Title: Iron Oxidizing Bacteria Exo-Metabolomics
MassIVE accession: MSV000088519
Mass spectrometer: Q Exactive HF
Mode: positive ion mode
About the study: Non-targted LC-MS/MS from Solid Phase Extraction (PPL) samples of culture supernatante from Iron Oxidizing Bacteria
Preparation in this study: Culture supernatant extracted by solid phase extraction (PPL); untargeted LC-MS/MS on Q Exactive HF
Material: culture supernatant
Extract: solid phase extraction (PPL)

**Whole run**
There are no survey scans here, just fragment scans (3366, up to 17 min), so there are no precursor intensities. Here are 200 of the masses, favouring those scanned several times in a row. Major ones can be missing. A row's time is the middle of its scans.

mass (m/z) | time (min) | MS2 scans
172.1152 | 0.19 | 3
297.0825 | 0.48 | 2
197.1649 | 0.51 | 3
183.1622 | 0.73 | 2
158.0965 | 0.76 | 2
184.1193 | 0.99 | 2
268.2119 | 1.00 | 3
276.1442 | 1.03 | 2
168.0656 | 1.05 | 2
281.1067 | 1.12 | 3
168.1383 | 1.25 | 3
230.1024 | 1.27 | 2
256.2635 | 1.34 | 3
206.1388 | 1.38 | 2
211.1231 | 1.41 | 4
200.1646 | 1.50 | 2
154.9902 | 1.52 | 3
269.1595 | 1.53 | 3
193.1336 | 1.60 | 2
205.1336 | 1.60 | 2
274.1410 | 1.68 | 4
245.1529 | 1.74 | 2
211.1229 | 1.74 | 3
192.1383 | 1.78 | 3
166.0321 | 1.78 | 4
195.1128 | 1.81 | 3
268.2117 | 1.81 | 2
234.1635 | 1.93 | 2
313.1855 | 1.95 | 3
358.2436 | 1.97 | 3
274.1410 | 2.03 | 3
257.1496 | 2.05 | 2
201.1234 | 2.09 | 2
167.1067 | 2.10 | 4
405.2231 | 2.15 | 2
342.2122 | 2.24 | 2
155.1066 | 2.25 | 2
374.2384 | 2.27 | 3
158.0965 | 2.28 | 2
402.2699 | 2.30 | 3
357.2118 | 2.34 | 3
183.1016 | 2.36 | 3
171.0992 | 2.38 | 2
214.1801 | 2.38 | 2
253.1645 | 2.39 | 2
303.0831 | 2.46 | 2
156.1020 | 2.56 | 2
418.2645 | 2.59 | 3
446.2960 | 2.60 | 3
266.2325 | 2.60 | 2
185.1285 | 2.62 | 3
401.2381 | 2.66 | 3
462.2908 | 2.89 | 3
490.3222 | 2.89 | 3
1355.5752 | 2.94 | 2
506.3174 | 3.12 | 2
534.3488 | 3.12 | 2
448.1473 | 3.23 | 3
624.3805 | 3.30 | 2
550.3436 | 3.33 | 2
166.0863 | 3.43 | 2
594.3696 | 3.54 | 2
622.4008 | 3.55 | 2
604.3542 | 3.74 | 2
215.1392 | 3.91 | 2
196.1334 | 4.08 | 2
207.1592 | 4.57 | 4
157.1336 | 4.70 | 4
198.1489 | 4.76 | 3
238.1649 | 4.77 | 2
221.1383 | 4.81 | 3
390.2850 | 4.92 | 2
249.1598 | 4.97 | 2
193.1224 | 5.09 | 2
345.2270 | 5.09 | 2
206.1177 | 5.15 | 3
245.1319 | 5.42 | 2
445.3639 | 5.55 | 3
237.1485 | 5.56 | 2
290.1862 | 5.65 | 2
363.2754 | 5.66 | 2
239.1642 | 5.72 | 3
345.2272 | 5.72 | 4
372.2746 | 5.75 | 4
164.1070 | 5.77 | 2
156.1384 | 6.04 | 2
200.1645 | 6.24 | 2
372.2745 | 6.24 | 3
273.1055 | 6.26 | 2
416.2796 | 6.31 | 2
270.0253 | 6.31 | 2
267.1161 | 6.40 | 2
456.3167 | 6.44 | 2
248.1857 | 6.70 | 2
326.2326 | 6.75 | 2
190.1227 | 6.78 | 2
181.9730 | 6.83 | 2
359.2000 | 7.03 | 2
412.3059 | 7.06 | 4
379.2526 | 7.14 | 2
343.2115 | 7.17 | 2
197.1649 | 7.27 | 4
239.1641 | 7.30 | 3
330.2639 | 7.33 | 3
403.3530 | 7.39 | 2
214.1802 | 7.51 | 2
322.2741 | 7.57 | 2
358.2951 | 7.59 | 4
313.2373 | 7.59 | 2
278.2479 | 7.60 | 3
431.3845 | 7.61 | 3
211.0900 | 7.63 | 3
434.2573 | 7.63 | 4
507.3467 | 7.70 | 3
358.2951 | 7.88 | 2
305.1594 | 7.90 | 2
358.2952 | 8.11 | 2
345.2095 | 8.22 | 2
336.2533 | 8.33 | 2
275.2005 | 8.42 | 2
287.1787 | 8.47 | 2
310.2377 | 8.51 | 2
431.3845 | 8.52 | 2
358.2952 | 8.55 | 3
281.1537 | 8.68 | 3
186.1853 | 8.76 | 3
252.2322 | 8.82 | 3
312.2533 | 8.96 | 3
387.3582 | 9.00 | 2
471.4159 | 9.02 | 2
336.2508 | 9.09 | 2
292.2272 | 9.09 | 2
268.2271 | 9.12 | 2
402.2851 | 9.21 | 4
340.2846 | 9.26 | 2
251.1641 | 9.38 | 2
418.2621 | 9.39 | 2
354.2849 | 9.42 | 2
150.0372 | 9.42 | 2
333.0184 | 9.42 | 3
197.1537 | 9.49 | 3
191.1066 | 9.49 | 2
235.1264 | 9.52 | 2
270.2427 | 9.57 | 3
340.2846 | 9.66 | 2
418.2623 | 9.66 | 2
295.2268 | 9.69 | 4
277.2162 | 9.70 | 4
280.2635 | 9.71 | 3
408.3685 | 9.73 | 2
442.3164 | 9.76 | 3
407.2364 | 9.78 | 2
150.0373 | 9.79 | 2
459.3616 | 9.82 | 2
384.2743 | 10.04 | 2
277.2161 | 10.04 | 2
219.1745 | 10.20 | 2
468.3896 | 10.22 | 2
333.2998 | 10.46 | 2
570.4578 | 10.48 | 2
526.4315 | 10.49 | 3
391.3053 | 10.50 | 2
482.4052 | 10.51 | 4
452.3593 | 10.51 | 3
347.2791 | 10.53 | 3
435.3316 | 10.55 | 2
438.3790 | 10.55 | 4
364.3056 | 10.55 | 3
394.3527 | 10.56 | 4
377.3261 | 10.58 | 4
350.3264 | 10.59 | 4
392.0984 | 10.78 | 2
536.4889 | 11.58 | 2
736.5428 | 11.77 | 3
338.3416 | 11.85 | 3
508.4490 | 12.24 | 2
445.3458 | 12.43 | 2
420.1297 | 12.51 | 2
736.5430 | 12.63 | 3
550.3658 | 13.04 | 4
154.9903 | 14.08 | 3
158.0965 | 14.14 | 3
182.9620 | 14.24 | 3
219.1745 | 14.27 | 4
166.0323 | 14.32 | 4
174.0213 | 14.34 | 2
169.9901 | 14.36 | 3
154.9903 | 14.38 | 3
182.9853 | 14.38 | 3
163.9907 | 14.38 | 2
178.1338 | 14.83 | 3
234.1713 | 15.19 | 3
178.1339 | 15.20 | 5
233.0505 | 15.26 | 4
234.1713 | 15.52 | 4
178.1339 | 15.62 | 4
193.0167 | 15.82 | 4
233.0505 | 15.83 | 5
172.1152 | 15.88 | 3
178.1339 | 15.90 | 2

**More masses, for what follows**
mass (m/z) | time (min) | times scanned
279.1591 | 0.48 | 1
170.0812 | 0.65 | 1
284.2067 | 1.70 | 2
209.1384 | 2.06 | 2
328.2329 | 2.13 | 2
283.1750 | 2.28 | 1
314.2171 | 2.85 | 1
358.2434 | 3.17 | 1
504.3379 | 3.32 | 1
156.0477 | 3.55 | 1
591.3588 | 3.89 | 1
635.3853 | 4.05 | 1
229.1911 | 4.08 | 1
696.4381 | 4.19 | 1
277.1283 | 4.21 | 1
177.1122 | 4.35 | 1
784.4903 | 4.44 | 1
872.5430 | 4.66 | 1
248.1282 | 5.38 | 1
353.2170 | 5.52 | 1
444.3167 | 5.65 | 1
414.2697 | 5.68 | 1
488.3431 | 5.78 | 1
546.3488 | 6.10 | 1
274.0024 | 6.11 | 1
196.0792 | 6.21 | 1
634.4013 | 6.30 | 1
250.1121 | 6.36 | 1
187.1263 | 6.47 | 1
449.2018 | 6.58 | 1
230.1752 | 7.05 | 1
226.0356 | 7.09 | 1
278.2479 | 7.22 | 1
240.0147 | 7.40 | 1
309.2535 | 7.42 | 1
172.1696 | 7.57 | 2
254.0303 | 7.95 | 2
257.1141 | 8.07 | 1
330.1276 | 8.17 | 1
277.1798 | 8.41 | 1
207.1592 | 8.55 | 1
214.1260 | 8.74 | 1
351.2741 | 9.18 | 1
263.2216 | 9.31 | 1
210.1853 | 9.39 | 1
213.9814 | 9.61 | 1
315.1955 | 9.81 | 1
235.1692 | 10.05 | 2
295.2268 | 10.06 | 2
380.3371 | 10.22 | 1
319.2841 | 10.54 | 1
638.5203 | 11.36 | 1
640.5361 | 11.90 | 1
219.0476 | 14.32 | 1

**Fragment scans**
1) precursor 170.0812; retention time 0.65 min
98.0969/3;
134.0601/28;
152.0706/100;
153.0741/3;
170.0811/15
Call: Likely pyridoxine, Cc1ncc(CO)c(CO)c1O (C8H11NO3, [M+H]+).
Peaks:
  m/z 134.0601 C8H8NO+ loss of 2 H2O
  m/z 152.0706 C8H10NO2+ loss of H2O
  m/z 170.0811 C8H12NO3+ precursor
Ranked candidates for C8H11NO3 [M+H]+:
  pyridoxine, Cc1ncc(CO)c(CO)c1O, p=89%
  not listed, p=11%

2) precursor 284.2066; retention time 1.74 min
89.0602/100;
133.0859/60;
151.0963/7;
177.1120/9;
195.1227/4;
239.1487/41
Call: [M+NH4]+ of C12H26O6; best candidate, uncertain: 3,6,9,12,15-Pentaoxaheptadecan-1-ol, CCOCCOCCOCCOCCOCCO.
Peaks:
  m/z 89.0602 C4H9O2+
  m/z 133.0859 C6H13O3+
  m/z 151.0963 C6H15O4+
  m/z 239.1487 C10H23O6+ loss of C2H7N
Ranked candidates for C12H26O6 [M+NH4]+:
  3,6,9,12,15-Pentaoxaheptadecan-1-ol, CCOCCOCCOCCOCCOCCO, p=55%
  not listed, p=45%

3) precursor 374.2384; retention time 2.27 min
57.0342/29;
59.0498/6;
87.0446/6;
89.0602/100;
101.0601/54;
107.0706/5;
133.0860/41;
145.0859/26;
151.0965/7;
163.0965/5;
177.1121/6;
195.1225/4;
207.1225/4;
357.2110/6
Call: Tentatively 1,3-bis[2-[2-(2-hydroxyethoxy)ethoxy]ethoxy]propan-2-ol, OCCOCCOCCOCC(O)COCCOCCOCCO or a related isomer (C15H32O9, [M+NH4]+).
Peaks:
  m/z 57.0342 C3H5O+
  m/z 59.0498 C3H7O+
  m/z 87.0446 C4H7O2+
  m/z 89.0602 C4H9O2+
  m/z 101.0601 C5H9O2+
  m/z 107.0706 C4H11O3+
  m/z 133.0860 C6H13O3+
  m/z 145.0859 C7H13O3+
  m/z 151.0965 C6H15O4+
  m/z 163.0965 C7H15O4+
  m/z 177.1121 C8H17O4+
  m/z 195.1225 C8H19O5+
Ranked candidates for C15H32O9 [M+NH4]+:
  1,3-bis[2-[2-(2-hydroxyethoxy)ethoxy]ethoxy]propan-2-ol, OCCOCCOCCOCC(O)COCCOCCOCCO, p=32%
  OCCOCCOCC(COCCOCCO)OCCOCCO, p=7%
  OCCOCCOCCOCCOCCOCCOCC(O)CO, p=4%
  not listed, p=57%

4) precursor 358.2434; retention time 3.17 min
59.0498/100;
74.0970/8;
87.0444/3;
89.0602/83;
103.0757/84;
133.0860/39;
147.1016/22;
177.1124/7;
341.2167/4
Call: Likely COCCOCCOCCOCCOCCOCCOCCO (C15H32O8, [M+NH4]+).
Peaks:
  m/z 59.0498 C3H7O+
  m/z 89.0602 C4H9O2+
  m/z 103.0757 C5H11O2+
  m/z 133.0860 C6H13O3+
  m/z 147.1016 C7H15O3+
  m/z 177.1124 C8H17O4+
Ranked candidates for C15H32O8 [M+NH4]+:
  COCCOCCOCCOCCOCCOCCOCCO, p=79%
  not listed, p=21%

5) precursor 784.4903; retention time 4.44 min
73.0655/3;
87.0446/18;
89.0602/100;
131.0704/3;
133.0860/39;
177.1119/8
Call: Likely HO-PEG17-OH, OCCOCCOCCOCCOCCOCCOCCOCCOCCOCCOCCOCCOCCOCCOCCOCCOCCO (C34H70O18, [M+NH4]+).
Peaks:
  m/z 87.0446 C4H7O2+
  m/z 89.0602 C4H9O2+
  m/z 133.0860 C6H13O3+
  m/z 177.1119 C8H17O4+
Ranked candidates for C34H70O18 [M+NH4]+:
  HO-PEG17-OH, OCCOCCOCCOCCOCCOCCOCCOCCOCCOCCOCCOCCOCCOCCOCCOCCOCCO, p=87%
  not listed, p=13%

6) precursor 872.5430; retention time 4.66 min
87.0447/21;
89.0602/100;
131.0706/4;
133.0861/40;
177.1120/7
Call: Likely OCCOCCOCCOCCOCCOCCOCCOCCOCCOCCOCCOCCOCCOCCOCCOCCOCCOCCOCCO (C38H78O20, [M+NH4]+).
Peaks:
  m/z 87.0447 C4H7O2+
  m/z 89.0602 C4H9O2+
  m/z 131.0706 C6H11O3+
  m/z 133.0861 C6H13O3+
  m/z 177.1120 C8H17O4+
Ranked candidates for C38H78O20 [M+NH4]+:
  OCCOCCOCCOCCOCCOCCOCCOCCOCCOCCOCCOCCOCCOCCOCCOCCOCCOCCOCCO, p=73%
  not listed, p=27%

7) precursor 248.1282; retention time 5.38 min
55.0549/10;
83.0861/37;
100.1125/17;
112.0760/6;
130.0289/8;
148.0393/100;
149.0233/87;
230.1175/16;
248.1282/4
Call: Likely 2-(cyclohexylcarbamoyl)benzoic acid, O=C(O)c1ccccc1C(=O)NC1CCCCC1 (C14H17NO3, [M+H]+).
Peaks:
  m/z 55.0549 C4H7+
  m/z 83.0861 C6H11+
  m/z 100.1125 C6H14N+
  m/z 112.0760 C6H10NO+
  m/z 148.0393 C8H6NO2+
  m/z 149.0233 C8H5O3+ loss of C6H13N
  m/z 230.1175 C14H16NO2+ loss of H2O
  m/z 248.1282 C14H18NO3+ precursor
Ranked candidates for C14H17NO3 [M+H]+:
  2-(cyclohexylcarbamoyl)benzoic acid, O=C(O)c1ccccc1C(=O)NC1CCCCC1, p=76%
  not listed, p=24%

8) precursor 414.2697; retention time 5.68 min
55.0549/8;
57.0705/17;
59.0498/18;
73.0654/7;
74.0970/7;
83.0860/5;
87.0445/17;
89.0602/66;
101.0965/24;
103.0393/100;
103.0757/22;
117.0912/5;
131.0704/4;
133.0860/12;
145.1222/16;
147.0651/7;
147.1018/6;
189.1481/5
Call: [M+NH4]+ of C18H36O9; best candidate, uncertain: CCCCOCCOCCOCCOCCOCCOCCOCC(=O)O.
Peaks:
  m/z 55.0549 C4H7+
  m/z 57.0705 C4H9+
  m/z 59.0498 C3H7O+
  m/z 73.0654 C4H9O+
  m/z 83.0860 C6H11+
  m/z 87.0445 C4H7O2+
  m/z 89.0602 C4H9O2+
  m/z 101.0965 C6H13O+
  m/z 103.0393 C4H7O3+
  m/z 103.0757 C5H11O2+
  m/z 117.0912 C6H13O2+
  m/z 131.0704 C6H11O3+
  m/z 133.0860 C6H13O3+
  m/z 145.1222 C8H17O2+
  m/z 147.0651 C6H11O4+
  m/z 147.1018 C7H15O3+
  m/z 189.1481 C10H21O3+
Ranked candidates for C18H36O9 [M+NH4]+:
  CCCCOCCOCCOCCOCCOCCOCCOCC(=O)O, p=66%
  CC(C)(C)OC(=O)COCCOCCOCCOCCOCCOCCO, p=4%
  not listed, p=30%

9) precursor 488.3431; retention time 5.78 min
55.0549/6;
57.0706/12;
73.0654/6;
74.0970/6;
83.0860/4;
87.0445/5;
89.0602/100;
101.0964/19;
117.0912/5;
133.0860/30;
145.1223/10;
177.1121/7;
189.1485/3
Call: [M+NH4]+ of C22H46O10; best candidate, uncertain: CCCCOCCOCCOCCOCCOCCOCCOCCOCCOCCO. Class: Organooxygen compounds.
Peaks:
  m/z 55.0549 C4H7+
  m/z 57.0706 C4H9+
  m/z 73.0654 C4H9O+
  m/z 87.0445 C4H7O2+
  m/z 89.0602 C4H9O2+
  m/z 101.0964 C6H13O+
  m/z 117.0912 C6H13O2+
  m/z 133.0860 C6H13O3+
  m/z 145.1223 C8H17O2+
  m/z 177.1121 C8H17O4+
Ranked candidates for C22H46O10 [M+NH4]+:
  CCCCOCCOCCOCCOCCOCCOCCOCCOCCOCCO, p=64%
  not listed, p=36%

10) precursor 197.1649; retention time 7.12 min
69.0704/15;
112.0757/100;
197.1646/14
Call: Likely di(piperidin-1-yl)methanone, O=C(N1CCCCC1)N1CCCCC1 (C11H20N2O, [M+H]+).
Peaks:
  m/z 69.0704 C5H9+
  m/z 112.0757 C6H10NO+ loss of C5H11N
  m/z 197.1646 C11H21N2O+ precursor
Ranked candidates for C11H20N2O [M+H]+:
  di(piperidin-1-yl)methanone, O=C(N1CCCCC1)N1CCCCC1, p=75%
  not listed, p=25%

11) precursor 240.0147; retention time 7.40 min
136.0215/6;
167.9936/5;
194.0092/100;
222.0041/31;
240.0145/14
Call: [M+H]+ of C10H9NO2S2; best candidate, uncertain: 2-(1,3-benzothiazol-2-ylsulfanyl)propanoic acid, CC(Sc1nc2ccccc2s1)C(=O)O.
Peaks:
  m/z 136.0215 C7H6NS+
  m/z 167.9936 C7H6NS2+ loss of C3H4O2
  m/z 194.0092 C9H8NS2+ loss of CH2O2
  m/z 222.0041 C10H8NOS2+ loss of H2O
  m/z 240.0145 C10H10NO2S2+ precursor
Ranked candidates for C10H9NO2S2 [M+H]+:
  2-(1,3-benzothiazol-2-ylsulfanyl)propanoic acid, CC(Sc1nc2ccccc2s1)C(=O)O, p=55%
  not listed, p=45%

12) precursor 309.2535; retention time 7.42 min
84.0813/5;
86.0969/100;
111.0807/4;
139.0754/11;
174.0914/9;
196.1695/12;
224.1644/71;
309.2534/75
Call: [M+H]+ of C18H32N2O2; best candidate, uncertain: 1,8-di(piperidin-1-yl)octane-1,8-dione, O=C(CCCCCCC(=O)N1CCCCC1)N1CCCCC1.
Peaks:
  m/z 84.0813 C5H10N+
  m/z 86.0969 C5H12N+
  m/z 139.0754 C8H11O2+
  m/z 196.1695 C12H22NO+
  m/z 224.1644 C13H22NO2+ loss of C5H11N
  m/z 309.2534 C18H33N2O2+ precursor
Ranked candidates for C18H32N2O2 [M+H]+:
  1,8-di(piperidin-1-yl)octane-1,8-dione, O=C(CCCCCCC(=O)N1CCCCC1)N1CCCCC1, p=55%
  not listed, p=45%

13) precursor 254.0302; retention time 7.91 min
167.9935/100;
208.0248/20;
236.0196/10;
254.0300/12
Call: [M+H]+ of C11H11NO2S2; best candidate, uncertain: 2-(1,3-benzothiazol-2-ylsulfanyl)-2-methylpropanoic acid, CC(C)(Sc1nc2ccccc2s1)C(=O)O.
Peaks:
  m/z 167.9935 C7H6NS2+ loss of C4H6O2
  m/z 208.0248 C10H10NS2+ loss of CH2O2
  m/z 236.0196 C11H10NOS2+ loss of H2O
  m/z 254.0300 C11H12NO2S2+ precursor
Ranked candidates for C11H11NO2S2 [M+H]+:
  2-(1,3-benzothiazol-2-ylsulfanyl)-2-methylpropanoic acid, CC(C)(Sc1nc2ccccc2s1)C(=O)O, p=69%
  not listed, p=31%

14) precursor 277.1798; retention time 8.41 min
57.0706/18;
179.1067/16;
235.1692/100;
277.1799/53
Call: Tentatively (2,6-ditert-butyl-4-formylphenyl) acetate, CC(=O)Oc1c(C(C)(C)C)cc(C=O)cc1C(C)(C)C or a related isomer (C17H24O3, [M+H]+).
Peaks:
  m/z 57.0706 C4H9+
  m/z 179.1067 C11H15O2+ loss of C6H10O
  m/z 235.1692 C15H23O2+ loss of C2H2O
  m/z 277.1799 C17H25O3+ precursor
Ranked candidates for C17H24O3 [M+H]+:
  (2,6-ditert-butyl-4-formylphenyl) acetate, CC(=O)Oc1c(C(C)(C)C)cc(C=O)cc1C(C)(C)C, p=12%
  (2,4-ditert-butyl-6-formylphenyl) acetate, CC(=O)Oc1c(C=O)cc(C(C)(C)C)cc1C(C)(C)C, p=5%
  (3,6-ditert-butyl-2-formylphenyl) acetate, CC(=O)Oc1c(C(C)(C)C)ccc(C(C)(C)C)c1C=O, p=3%
  CC(=O)OC=C1C=C(C(C)(C)C)C(=O)C(C(C)(C)C)=C1, p=3%
  not listed, p=77%

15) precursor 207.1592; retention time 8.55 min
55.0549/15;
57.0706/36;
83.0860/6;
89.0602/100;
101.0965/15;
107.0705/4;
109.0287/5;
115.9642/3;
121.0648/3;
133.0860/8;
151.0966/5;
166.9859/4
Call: [M+H]+ of C10H22O4; probably Triethylene glycol monobutyl ether, CCCCOCCOCCOCCO or a near isomer. Class: Organooxygen compounds.
Peaks:
  m/z 55.0549 C4H7+
  m/z 57.0706 C4H9+
  m/z 83.0860 C6H11+
  m/z 89.0602 C4H9O2+
  m/z 101.0965 C6H13O+
  m/z 133.0860 C6H13O3+ loss of C4H10O
  m/z 151.0966 C6H15O4+ loss of C4H8
Ranked candidates for C10H22O4 [M+H]+:
  Triethylene glycol monobutyl ether, CCCCOCCOCCOCCO, p=45%
  not listed, p=55%

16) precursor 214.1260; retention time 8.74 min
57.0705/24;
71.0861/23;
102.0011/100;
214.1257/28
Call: C11H19NOS, seen as [M+H]+; assigned to Octhilinone, CCCCCCCCn1sccc1=O.
Peaks:
  m/z 57.0705 C4H9+
  m/z 71.0861 C5H11+
  m/z 102.0011 C3H4NOS+
  m/z 214.1257 C11H20NOS+ precursor
Ranked candidates for C11H19NOS [M+H]+:
  Octhilinone, CCCCCCCCn1sccc1=O, p=97%
  not listed, p=3%

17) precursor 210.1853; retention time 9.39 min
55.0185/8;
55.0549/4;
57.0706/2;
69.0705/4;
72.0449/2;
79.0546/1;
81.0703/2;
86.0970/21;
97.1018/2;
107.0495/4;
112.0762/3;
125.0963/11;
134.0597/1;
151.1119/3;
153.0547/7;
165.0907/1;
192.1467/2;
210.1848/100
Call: A weak lead: FA 8:1 amide of piperidine, C13H23NO, [M+H]+.
Peaks:
  m/z 55.0185 C3H3O+
  m/z 55.0549 C4H7+
  m/z 57.0706 C4H9+
  m/z 69.0705 C5H9+
  m/z 72.0449 C3H6NO+
  m/z 79.0546 C6H7+
  m/z 81.0703 C6H9+
  m/z 86.0970 C5H12N+
  m/z 97.1018 C7H13+
  m/z 107.0495 C7H7O+
  m/z 112.0762 C6H10NO+ loss of C7H14
  m/z 125.0963 C8H13O+ loss of C5H11N
  m/z 151.1119 C10H15O+ loss of C3H9N
  m/z 210.1848 C13H24NO+ precursor

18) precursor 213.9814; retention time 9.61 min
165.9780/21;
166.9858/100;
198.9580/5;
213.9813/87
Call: [M+H]+ of C8H7NS3; best candidate, uncertain: 2-(methyldisulfanyl)-1,3-benzothiazole, CSSc1nc2ccccc2s1.
Peaks:
  m/z 165.9780 C7H4NS2+ loss of CH4S
  m/z 166.9858 C7H5NS2+•
  m/z 213.9813 C8H8NS3+ precursor
Ranked candidates for C8H7NS3 [M+H]+:
  2-(methyldisulfanyl)-1,3-benzothiazole, CSSc1nc2ccccc2s1, p=54%
  not listed, p=46%

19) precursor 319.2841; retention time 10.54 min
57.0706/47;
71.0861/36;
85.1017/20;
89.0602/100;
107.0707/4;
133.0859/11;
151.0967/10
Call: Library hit: Triethylene Glycol Monododecyl Ether; C18H38O4; [M+H]+; CCCCCCCCCCCCOCCOCCOCCO. Chain, branch and double-bond positions are not determined.
Peaks:
  m/z 57.0706 C4H9+
  m/z 71.0861 C5H11+
  m/z 85.1017 C6H13+
  m/z 107.0707 C4H11O3+
  m/z 151.0967 C6H15O4+

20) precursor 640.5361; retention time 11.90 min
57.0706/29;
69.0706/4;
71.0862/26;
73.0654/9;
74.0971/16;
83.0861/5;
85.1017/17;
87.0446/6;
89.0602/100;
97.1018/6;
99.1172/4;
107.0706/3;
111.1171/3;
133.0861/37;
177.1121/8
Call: Tentatively CCCCCCCCCCCCCCCCCCOCCOCCOCCOCCOCCOCCOCCOCCO or a related isomer (C34H70O9, [M+NH4]+).
Peaks:
  m/z 57.0706 C4H9+
  m/z 71.0862 C5H11+
  m/z 73.0654 C4H9O+
  m/z 83.0861 C6H11+
  m/z 85.1017 C6H13+
  m/z 87.0446 C4H7O2+
  m/z 97.1018 C7H13+

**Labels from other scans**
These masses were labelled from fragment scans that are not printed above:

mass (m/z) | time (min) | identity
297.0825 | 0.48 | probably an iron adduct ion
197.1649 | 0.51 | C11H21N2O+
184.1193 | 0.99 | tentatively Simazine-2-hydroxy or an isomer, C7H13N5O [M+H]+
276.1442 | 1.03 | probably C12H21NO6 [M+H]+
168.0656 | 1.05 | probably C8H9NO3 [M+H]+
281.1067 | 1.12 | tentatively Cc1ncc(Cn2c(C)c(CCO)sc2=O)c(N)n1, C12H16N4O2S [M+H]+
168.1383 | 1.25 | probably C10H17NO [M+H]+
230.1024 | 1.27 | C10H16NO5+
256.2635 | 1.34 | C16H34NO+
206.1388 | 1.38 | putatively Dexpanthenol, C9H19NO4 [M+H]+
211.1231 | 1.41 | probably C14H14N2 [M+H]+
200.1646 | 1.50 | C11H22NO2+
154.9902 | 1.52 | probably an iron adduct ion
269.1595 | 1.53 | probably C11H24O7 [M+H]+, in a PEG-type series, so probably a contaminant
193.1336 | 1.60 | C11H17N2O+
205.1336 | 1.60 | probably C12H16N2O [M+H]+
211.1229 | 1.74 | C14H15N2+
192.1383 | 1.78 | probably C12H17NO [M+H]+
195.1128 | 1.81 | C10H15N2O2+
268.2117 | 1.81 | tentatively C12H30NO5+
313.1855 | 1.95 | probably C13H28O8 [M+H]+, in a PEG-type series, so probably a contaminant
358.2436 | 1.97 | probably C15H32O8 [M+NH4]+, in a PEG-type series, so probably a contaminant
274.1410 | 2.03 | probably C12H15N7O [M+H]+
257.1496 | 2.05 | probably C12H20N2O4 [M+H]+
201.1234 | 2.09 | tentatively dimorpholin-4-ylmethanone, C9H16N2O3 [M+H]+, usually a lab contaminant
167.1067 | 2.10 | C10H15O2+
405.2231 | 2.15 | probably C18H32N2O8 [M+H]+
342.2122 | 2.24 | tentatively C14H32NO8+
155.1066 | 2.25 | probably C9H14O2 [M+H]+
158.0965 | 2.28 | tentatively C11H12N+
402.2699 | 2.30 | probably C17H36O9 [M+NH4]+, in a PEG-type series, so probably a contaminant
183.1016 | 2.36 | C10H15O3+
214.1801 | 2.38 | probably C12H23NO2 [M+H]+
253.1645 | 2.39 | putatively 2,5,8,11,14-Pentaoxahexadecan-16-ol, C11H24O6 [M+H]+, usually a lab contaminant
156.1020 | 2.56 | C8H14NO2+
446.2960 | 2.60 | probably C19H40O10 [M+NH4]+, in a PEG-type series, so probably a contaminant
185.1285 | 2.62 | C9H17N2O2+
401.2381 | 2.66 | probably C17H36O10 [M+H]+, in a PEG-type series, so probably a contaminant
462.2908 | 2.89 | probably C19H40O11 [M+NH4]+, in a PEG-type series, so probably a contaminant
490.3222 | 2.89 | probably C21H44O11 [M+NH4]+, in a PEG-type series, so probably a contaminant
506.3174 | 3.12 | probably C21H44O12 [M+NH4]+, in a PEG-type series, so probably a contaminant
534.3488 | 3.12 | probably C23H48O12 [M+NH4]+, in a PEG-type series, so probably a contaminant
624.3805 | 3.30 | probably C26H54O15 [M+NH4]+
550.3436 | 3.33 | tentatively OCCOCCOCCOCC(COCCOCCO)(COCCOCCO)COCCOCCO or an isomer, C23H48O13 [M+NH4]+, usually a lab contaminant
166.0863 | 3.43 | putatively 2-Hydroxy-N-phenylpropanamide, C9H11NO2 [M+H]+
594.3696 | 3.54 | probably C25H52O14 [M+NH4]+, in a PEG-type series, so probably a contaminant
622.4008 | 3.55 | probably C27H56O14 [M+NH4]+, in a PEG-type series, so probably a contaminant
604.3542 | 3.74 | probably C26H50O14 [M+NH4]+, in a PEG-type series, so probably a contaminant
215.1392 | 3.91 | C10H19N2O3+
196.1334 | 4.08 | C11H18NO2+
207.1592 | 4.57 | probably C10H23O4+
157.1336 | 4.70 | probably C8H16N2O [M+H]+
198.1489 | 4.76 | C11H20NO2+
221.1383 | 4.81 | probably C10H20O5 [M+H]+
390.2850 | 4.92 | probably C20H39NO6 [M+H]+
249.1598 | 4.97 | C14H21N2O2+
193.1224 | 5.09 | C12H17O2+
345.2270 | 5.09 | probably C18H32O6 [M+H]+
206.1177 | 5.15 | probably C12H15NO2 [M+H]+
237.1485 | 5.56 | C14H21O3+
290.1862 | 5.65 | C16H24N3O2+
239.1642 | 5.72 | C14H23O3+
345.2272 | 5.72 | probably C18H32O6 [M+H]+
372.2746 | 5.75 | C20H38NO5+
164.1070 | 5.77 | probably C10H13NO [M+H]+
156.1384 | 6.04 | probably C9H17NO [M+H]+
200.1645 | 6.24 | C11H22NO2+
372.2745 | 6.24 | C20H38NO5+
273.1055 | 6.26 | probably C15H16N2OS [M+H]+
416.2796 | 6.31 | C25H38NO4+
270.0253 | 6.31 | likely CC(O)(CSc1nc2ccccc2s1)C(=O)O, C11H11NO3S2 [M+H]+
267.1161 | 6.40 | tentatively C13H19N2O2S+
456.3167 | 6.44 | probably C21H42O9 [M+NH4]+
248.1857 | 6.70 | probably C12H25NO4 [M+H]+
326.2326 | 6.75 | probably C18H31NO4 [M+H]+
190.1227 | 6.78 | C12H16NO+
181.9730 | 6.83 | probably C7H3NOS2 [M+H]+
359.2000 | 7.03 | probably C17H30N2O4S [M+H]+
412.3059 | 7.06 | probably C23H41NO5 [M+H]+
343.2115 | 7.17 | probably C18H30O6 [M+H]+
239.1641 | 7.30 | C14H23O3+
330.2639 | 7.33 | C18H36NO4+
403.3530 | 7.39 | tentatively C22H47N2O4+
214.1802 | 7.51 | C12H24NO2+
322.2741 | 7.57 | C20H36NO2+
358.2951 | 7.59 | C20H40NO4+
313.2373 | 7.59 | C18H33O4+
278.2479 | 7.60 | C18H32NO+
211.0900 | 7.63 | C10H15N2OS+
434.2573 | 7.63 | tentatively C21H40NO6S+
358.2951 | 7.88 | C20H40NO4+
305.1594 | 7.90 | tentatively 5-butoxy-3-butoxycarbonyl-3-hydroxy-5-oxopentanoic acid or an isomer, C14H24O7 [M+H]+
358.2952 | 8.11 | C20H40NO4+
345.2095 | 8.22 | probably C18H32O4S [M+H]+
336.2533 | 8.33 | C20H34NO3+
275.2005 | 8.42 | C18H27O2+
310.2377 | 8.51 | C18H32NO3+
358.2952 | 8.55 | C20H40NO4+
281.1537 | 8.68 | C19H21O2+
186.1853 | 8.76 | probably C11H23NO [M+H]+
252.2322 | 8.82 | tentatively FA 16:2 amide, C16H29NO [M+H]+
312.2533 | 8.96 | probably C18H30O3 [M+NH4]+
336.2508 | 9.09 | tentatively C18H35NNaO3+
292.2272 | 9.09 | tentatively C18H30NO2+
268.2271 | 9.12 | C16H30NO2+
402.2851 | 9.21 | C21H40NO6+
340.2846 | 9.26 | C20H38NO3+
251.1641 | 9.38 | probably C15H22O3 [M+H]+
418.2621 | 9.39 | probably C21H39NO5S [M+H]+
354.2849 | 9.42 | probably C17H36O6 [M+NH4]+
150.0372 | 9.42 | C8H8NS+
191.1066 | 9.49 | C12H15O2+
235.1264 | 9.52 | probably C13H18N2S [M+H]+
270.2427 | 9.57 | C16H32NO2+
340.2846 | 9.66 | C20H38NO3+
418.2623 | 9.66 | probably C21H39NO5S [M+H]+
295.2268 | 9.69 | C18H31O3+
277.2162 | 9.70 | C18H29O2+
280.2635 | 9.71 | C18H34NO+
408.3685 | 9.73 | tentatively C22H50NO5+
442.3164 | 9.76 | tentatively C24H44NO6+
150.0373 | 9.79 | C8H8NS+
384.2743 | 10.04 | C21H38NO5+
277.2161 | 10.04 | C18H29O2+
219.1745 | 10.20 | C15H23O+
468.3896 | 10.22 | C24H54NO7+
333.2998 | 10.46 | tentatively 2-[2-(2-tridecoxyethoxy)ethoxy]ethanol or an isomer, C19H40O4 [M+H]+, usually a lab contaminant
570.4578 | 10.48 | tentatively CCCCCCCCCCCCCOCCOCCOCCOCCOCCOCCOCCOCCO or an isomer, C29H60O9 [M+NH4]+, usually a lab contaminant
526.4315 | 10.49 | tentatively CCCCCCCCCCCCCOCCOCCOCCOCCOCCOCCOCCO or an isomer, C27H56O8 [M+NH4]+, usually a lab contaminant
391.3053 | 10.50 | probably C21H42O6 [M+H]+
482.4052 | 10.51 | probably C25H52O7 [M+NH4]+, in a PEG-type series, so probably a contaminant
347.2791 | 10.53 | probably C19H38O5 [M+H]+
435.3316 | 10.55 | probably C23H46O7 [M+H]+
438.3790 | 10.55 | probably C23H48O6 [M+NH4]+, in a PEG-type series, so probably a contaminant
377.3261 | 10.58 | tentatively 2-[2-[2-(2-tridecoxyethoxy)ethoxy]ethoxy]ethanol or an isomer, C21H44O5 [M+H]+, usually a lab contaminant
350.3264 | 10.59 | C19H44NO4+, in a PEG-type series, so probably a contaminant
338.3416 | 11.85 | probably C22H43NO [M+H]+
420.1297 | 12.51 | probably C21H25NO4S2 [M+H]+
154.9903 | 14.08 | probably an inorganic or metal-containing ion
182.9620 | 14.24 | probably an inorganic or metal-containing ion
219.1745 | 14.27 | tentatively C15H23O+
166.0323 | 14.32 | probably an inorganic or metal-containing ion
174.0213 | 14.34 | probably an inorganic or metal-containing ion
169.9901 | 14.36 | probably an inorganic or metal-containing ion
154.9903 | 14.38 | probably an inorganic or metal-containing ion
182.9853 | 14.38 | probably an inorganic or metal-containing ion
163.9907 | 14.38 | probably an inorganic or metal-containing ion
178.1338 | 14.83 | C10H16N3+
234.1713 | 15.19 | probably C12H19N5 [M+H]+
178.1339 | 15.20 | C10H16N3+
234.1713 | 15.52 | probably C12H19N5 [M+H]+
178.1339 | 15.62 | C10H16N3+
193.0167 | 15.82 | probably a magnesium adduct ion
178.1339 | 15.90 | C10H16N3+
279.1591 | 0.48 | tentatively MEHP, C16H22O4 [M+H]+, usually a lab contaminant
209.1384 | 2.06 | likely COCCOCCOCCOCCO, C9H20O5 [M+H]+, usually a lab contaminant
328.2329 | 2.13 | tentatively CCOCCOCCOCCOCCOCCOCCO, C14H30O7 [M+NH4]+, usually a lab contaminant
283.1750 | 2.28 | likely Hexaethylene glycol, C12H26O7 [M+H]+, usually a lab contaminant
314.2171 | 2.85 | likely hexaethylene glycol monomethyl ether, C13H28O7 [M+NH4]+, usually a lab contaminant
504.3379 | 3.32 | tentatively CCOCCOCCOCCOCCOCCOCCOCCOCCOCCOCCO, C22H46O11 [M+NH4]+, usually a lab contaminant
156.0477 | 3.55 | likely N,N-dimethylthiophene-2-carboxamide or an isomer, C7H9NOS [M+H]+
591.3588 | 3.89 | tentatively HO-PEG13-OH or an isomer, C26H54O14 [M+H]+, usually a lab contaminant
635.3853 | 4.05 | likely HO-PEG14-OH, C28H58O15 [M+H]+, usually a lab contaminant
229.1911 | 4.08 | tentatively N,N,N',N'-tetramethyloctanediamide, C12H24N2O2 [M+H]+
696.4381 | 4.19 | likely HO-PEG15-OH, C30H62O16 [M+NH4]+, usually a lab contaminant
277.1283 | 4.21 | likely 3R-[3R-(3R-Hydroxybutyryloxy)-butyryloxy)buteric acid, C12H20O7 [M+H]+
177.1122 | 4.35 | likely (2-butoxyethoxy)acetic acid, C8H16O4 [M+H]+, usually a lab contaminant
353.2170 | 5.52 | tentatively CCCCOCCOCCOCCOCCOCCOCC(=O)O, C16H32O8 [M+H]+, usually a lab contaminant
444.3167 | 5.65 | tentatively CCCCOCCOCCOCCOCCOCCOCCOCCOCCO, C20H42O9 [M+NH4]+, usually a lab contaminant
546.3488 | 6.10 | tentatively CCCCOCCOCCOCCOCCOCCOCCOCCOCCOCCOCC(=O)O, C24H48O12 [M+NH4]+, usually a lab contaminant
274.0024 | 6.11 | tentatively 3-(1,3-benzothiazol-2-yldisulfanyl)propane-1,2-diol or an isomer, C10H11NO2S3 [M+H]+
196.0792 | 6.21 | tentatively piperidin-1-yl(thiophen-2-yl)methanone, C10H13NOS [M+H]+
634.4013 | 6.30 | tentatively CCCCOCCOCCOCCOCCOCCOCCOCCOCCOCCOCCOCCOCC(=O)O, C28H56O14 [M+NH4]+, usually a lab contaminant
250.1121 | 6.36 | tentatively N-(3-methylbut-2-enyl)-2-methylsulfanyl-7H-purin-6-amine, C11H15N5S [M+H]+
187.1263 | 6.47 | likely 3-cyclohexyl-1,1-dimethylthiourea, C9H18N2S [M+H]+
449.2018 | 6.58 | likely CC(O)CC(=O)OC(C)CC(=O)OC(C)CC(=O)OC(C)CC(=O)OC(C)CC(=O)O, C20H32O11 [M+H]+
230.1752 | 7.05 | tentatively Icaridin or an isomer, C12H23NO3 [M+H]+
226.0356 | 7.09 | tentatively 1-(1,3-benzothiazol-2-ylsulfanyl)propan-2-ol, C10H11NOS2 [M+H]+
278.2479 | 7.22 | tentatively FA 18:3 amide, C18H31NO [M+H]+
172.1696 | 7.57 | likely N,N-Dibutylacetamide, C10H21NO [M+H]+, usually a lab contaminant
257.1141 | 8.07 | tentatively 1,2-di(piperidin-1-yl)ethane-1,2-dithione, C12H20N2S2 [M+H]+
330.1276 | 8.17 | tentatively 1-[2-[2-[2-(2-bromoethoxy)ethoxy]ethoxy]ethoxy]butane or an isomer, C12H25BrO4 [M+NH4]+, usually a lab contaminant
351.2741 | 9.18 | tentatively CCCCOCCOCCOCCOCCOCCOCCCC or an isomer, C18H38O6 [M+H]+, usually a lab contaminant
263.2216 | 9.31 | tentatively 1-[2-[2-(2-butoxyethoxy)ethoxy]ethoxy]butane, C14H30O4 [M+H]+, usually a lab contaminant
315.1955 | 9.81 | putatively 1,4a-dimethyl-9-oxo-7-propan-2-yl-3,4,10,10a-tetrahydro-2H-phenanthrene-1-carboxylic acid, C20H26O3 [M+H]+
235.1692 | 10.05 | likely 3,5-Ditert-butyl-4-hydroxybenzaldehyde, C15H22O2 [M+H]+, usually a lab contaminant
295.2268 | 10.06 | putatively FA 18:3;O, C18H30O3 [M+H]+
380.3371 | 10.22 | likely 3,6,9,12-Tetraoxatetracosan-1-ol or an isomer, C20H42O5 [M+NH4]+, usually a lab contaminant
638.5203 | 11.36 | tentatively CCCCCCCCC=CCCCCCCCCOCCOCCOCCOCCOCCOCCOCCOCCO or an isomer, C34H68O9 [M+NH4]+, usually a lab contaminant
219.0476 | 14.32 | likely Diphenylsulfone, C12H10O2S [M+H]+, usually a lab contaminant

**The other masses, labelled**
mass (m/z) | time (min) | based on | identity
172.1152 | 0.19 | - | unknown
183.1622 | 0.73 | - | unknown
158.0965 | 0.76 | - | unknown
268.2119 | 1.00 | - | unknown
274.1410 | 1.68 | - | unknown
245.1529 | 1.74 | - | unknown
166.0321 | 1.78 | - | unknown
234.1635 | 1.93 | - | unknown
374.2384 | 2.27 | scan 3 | tentatively 1,3-bis[2-[2-(2-hydroxyethoxy)ethoxy]ethoxy]propan-2-ol or an isomer, C15H32O9 [M+NH4]+, usually a lab contaminant
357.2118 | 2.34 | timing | probably [M+H]+ of the molecule that gives 374.2384 (C15H32O9), usually a lab contaminant
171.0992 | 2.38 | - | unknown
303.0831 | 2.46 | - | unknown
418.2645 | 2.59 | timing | probably [M+NH4]+ of the molecule that gives 401.2381 (C17H36O10), in a PEG-type series, so probably a contaminant
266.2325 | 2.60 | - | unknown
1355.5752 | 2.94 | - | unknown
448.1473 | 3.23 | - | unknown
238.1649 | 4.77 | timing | probably [M+NH4]+ of the molecule that gives 221.1383 (C10H20O5)
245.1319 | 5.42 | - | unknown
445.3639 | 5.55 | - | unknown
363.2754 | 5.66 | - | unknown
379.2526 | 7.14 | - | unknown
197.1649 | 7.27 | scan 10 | likely di(piperidin-1-yl)methanone, C11H20N2O [M+H]+, usually a lab contaminant
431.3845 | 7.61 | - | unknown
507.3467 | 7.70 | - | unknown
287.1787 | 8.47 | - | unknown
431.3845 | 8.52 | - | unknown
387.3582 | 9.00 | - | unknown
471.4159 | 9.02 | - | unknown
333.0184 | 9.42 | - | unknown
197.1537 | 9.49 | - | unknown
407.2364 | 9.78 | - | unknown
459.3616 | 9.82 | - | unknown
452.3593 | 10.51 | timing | probably [M+NH4]+ of the molecule that gives 435.3316 (C23H46O7)
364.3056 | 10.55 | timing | probably [M+NH4]+ of the molecule that gives 347.2791 (C19H38O5)
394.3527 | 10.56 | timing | probably [M+NH4]+ of the molecule that gives 377.3261 (C21H44O5), usually a lab contaminant
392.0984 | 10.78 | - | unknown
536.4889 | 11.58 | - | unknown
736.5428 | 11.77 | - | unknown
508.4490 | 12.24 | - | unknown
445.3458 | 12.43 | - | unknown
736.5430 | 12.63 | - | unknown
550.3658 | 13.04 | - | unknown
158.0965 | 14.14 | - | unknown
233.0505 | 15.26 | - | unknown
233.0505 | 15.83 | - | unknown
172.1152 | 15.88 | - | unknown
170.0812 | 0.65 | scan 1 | likely pyridoxine, C8H11NO3 [M+H]+
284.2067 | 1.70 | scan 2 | tentatively 3,6,9,12,15-Pentaoxaheptadecan-1-ol, C12H26O6 [M+NH4]+, usually a lab contaminant
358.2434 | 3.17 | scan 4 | likely COCCOCCOCCOCCOCCOCCOCCO, C15H32O8 [M+NH4]+, usually a lab contaminant
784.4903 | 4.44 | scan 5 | likely HO-PEG17-OH, C34H70O18 [M+NH4]+, usually a lab contaminant
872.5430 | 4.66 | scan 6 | likely OCCOCCOCCOCCOCCOCCOCCOCCOCCOCCOCCOCCOCCOCCOCCOCCOCCOCCOCCO, C38H78O20 [M+NH4]+, usually a lab contaminant
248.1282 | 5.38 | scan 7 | likely 2-(cyclohexylcarbamoyl)benzoic acid, C14H17NO3 [M+H]+
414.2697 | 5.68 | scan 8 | tentatively CCCCOCCOCCOCCOCCOCCOCCOCC(=O)O, C18H36O9 [M+NH4]+, usually a lab contaminant
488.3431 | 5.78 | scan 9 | tentatively CCCCOCCOCCOCCOCCOCCOCCOCCOCCOCCO, C22H46O10 [M+NH4]+, usually a lab contaminant
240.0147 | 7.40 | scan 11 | tentatively 2-(1,3-benzothiazol-2-ylsulfanyl)propanoic acid, C10H9NO2S2 [M+H]+
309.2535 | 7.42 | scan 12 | tentatively 1,8-di(piperidin-1-yl)octane-1,8-dione, C18H32N2O2 [M+H]+
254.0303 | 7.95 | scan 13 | tentatively 2-(1,3-benzothiazol-2-ylsulfanyl)-2-methylpropanoic acid, C11H11NO2S2 [M+H]+
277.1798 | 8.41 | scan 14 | tentatively (2,6-ditert-butyl-4-formylphenyl) acetate or an isomer, C17H24O3 [M+H]+, usually a lab contaminant
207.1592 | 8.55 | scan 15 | likely Triethylene glycol monobutyl ether or an isomer, C10H22O4 [M+H]+, usually a lab contaminant
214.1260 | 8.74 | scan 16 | Octhilinone, C11H19NOS [M+H]+, usually a lab contaminant
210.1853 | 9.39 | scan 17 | tentatively FA 8:1 amide of piperidine, C13H23NO [M+H]+
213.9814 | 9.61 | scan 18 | tentatively 2-(methyldisulfanyl)-1,3-benzothiazole, C8H7NS3 [M+H]+, usually a lab contaminant
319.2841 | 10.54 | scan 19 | putatively Triethylene Glycol Monododecyl Ether or an isomer, C18H38O4 [M+H]+, usually a lab contaminant
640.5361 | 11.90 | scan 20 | tentatively CCCCCCCCCCCCCCCCCCOCCOCCOCCOCCOCCOCCOCCOCCO or an isomer, C34H70O9 [M+NH4]+, usually a lab contaminant

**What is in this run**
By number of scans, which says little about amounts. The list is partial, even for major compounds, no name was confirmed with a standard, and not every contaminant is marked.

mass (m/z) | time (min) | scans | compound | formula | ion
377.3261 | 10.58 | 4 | tentatively 2-[2-[2-(2-tridecoxyethoxy)ethoxy]ethoxy]ethanol or an isomer, usually a lab contaminant | C21H44O5 | [M+H]+
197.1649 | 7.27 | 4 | likely di(piperidin-1-yl)methanone, usually a lab contaminant | C11H20N2O | [M+H]+
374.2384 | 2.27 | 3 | tentatively 1,3-bis[2-[2-(2-hydroxyethoxy)ethoxy]ethoxy]propan-2-ol or an isomer, usually a lab contaminant | C15H32O9 | [M+NH4]+
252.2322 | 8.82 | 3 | tentatively FA 16:2 amide | C16H29NO | [M+H]+
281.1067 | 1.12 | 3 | tentatively Cc1ncc(Cn2c(C)c(CCO)sc2=O)c(N)n1 | C12H16N4O2S | [M+H]+
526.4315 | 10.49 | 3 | tentatively CCCCCCCCCCCCCOCCOCCOCCOCCOCCOCCOCCO or an isomer, usually a lab contaminant | C27H56O8 | [M+NH4]+
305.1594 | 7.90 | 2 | tentatively 5-butoxy-3-butoxycarbonyl-3-hydroxy-5-oxopentanoic acid or an isomer | C14H24O7 | [M+H]+
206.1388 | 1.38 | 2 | putatively Dexpanthenol | C9H19NO4 | [M+H]+
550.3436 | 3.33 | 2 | tentatively OCCOCCOCCOCC(COCCOCCO)(COCCOCCO)COCCOCCO or an isomer, usually a lab contaminant | C23H48O13 | [M+NH4]+
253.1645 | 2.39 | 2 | putatively 2,5,8,11,14-Pentaoxahexadecan-16-ol, usually a lab contaminant | C11H24O6 | [M+H]+
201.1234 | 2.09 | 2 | tentatively dimorpholin-4-ylmethanone, usually a lab contaminant | C9H16N2O3 | [M+H]+
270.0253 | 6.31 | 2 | likely CC(O)(CSc1nc2ccccc2s1)C(=O)O | C11H11NO3S2 | [M+H]+
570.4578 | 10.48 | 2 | tentatively CCCCCCCCCCCCCOCCOCCOCCOCCOCCOCCOCCOCCO or an isomer, usually a lab contaminant | C29H60O9 | [M+NH4]+
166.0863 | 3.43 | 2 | putatively 2-Hydroxy-N-phenylpropanamide | C9H11NO2 | [M+H]+
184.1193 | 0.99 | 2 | tentatively Simazine-2-hydroxy or an isomer | C7H13N5O | [M+H]+
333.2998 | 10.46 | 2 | tentatively 2-[2-(2-tridecoxyethoxy)ethoxy]ethanol or an isomer, usually a lab contaminant | C19H40O4 | [M+H]+
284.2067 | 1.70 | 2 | tentatively 3,6,9,12,15-Pentaoxaheptadecan-1-ol, usually a lab contaminant | C12H26O6 | [M+NH4]+
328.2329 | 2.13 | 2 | tentatively CCOCCOCCOCCOCCOCCOCCO, usually a lab contaminant | C14H30O7 | [M+NH4]+
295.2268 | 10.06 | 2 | putatively FA 18:3;O | C18H30O3 | [M+H]+
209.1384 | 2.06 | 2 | likely COCCOCCOCCOCCO, usually a lab contaminant | C9H20O5 | [M+H]+
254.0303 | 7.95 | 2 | tentatively 2-(1,3-benzothiazol-2-ylsulfanyl)-2-methylpropanoic acid | C11H11NO2S2 | [M+H]+
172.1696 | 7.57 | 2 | likely N,N-Dibutylacetamide, usually a lab contaminant | C10H21NO | [M+H]+
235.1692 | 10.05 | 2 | likely 3,5-Ditert-butyl-4-hydroxybenzaldehyde, usually a lab contaminant | C15H22O2 | [M+H]+
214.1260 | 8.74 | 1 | Octhilinone, usually a lab contaminant | C11H19NOS | [M+H]+
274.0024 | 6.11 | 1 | tentatively 3-(1,3-benzothiazol-2-yldisulfanyl)propane-1,2-diol or an isomer | C10H11NO2S3 | [M+H]+
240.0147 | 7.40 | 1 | tentatively 2-(1,3-benzothiazol-2-ylsulfanyl)propanoic acid | C10H9NO2S2 | [M+H]+
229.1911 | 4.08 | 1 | tentatively N,N,N',N'-tetramethyloctanediamide | C12H24N2O2 | [M+H]+
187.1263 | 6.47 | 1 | likely 3-cyclohexyl-1,1-dimethylthiourea | C9H18N2S | [M+H]+
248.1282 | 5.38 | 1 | likely 2-(cyclohexylcarbamoyl)benzoic acid | C14H17NO3 | [M+H]+
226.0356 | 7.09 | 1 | tentatively 1-(1,3-benzothiazol-2-ylsulfanyl)propan-2-ol | C10H11NOS2 | [M+H]+
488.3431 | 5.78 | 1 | tentatively CCCCOCCOCCOCCOCCOCCOCCOCCOCCOCCO, usually a lab contaminant | C22H46O10 | [M+NH4]+
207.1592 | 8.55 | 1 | likely Triethylene glycol monobutyl ether or an isomer, usually a lab contaminant | C10H22O4 | [M+H]+
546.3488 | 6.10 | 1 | tentatively CCCCOCCOCCOCCOCCOCCOCCOCCOCCOCCOCC(=O)O, usually a lab contaminant | C24H48O12 | [M+NH4]+
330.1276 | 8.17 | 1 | tentatively 1-[2-[2-[2-(2-bromoethoxy)ethoxy]ethoxy]ethoxy]butane or an isomer, usually a lab contaminant | C12H25BrO4 | [M+NH4]+
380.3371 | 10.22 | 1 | likely 3,6,9,12-Tetraoxatetracosan-1-ol or an isomer, usually a lab contaminant | C20H42O5 | [M+NH4]+
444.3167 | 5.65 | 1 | tentatively CCCCOCCOCCOCCOCCOCCOCCOCCOCCO, usually a lab contaminant | C20H42O9 | [M+NH4]+
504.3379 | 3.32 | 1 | tentatively CCOCCOCCOCCOCCOCCOCCOCCOCCOCCOCCO, usually a lab contaminant | C22H46O11 | [M+NH4]+
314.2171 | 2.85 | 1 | likely hexaethylene glycol monomethyl ether, usually a lab contaminant | C13H28O7 | [M+NH4]+
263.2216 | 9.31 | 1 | tentatively 1-[2-[2-(2-butoxyethoxy)ethoxy]ethoxy]butane, usually a lab contaminant | C14H30O4 | [M+H]+
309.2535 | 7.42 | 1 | tentatively 1,8-di(piperidin-1-yl)octane-1,8-dione | C18H32N2O2 | [M+H]+
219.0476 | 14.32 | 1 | likely Diphenylsulfone, usually a lab contaminant | C12H10O2S | [M+H]+
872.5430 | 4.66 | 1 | likely OCCOCCOCCOCCOCCOCCOCCOCCOCCOCCOCCOCCOCCOCCOCCOCCOCCOCCOCCO, usually a lab contaminant | C38H78O20 | [M+NH4]+
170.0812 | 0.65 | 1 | likely pyridoxine | C8H11NO3 | [M+H]+
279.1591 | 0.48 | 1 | tentatively MEHP, usually a lab contaminant | C16H22O4 | [M+H]+
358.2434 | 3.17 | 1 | likely COCCOCCOCCOCCOCCOCCOCCO, usually a lab contaminant | C15H32O8 | [M+NH4]+
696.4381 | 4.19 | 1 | likely HO-PEG15-OH, usually a lab contaminant | C30H62O16 | [M+NH4]+
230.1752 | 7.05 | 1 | tentatively Icaridin or an isomer | C12H23NO3 | [M+H]+
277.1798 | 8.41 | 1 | tentatively (2,6-ditert-butyl-4-formylphenyl) acetate or an isomer, usually a lab contaminant | C17H24O3 | [M+H]+
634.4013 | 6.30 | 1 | tentatively CCCCOCCOCCOCCOCCOCCOCCOCCOCCOCCOCCOCCOCC(=O)O, usually a lab contaminant | C28H56O14 | [M+NH4]+
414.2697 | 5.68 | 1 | tentatively CCCCOCCOCCOCCOCCOCCOCCOCC(=O)O, usually a lab contaminant | C18H36O9 | [M+NH4]+
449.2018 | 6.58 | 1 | likely CC(O)CC(=O)OC(C)CC(=O)OC(C)CC(=O)OC(C)CC(=O)OC(C)CC(=O)O | C20H32O11 | [M+H]+
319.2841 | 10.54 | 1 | putatively Triethylene Glycol Monododecyl Ether or an isomer, usually a lab contaminant | C18H38O4 | [M+H]+
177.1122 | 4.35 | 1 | likely (2-butoxyethoxy)acetic acid, usually a lab contaminant | C8H16O4 | [M+H]+
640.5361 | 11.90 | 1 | tentatively CCCCCCCCCCCCCCCCCCOCCOCCOCCOCCOCCOCCOCCOCCO or an isomer, usually a lab contaminant | C34H70O9 | [M+NH4]+
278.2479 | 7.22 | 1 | tentatively FA 18:3 amide | C18H31NO | [M+H]+
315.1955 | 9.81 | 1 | putatively 1,4a-dimethyl-9-oxo-7-propan-2-yl-3,4,10,10a-tetrahydro-2H-phenanthrene-1-carboxylic acid | C20H26O3 | [M+H]+
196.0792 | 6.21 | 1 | tentatively piperidin-1-yl(thiophen-2-yl)methanone | C10H13NOS | [M+H]+
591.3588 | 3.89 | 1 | tentatively HO-PEG13-OH or an isomer, usually a lab contaminant | C26H54O14 | [M+H]+
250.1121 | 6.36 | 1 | tentatively N-(3-methylbut-2-enyl)-2-methylsulfanyl-7H-purin-6-amine | C11H15N5S | [M+H]+
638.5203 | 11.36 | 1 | tentatively CCCCCCCCC=CCCCCCCCCOCCOCCOCCOCCOCCOCCOCCOCCO or an isomer, usually a lab contaminant | C34H68O9 | [M+NH4]+
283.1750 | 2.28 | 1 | likely Hexaethylene glycol, usually a lab contaminant | C12H26O7 | [M+H]+
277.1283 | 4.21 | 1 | likely 3R-[3R-(3R-Hydroxybutyryloxy)-butyryloxy)buteric acid | C12H20O7 | [M+H]+
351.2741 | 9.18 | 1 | tentatively CCCCOCCOCCOCCOCCOCCOCCCC or an isomer, usually a lab contaminant | C18H38O6 | [M+H]+
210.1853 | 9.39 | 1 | tentatively FA 8:1 amide of piperidine | C13H23NO | [M+H]+
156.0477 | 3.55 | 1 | likely N,N-dimethylthiophene-2-carboxamide or an isomer | C7H9NOS | [M+H]+
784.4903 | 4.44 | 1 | likely HO-PEG17-OH, usually a lab contaminant | C34H70O18 | [M+NH4]+
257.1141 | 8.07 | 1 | tentatively 1,2-di(piperidin-1-yl)ethane-1,2-dithione | C12H20N2S2 | [M+H]+
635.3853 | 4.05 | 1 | likely HO-PEG14-OH, usually a lab contaminant | C28H58O15 | [M+H]+
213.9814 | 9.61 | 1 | tentatively 2-(methyldisulfanyl)-1,3-benzothiazole, usually a lab contaminant | C8H7NS3 | [M+H]+
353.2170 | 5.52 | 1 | tentatively CCCCOCCOCCOCCOCCOCCOCC(=O)O, usually a lab contaminant | C16H32O8 | [M+H]+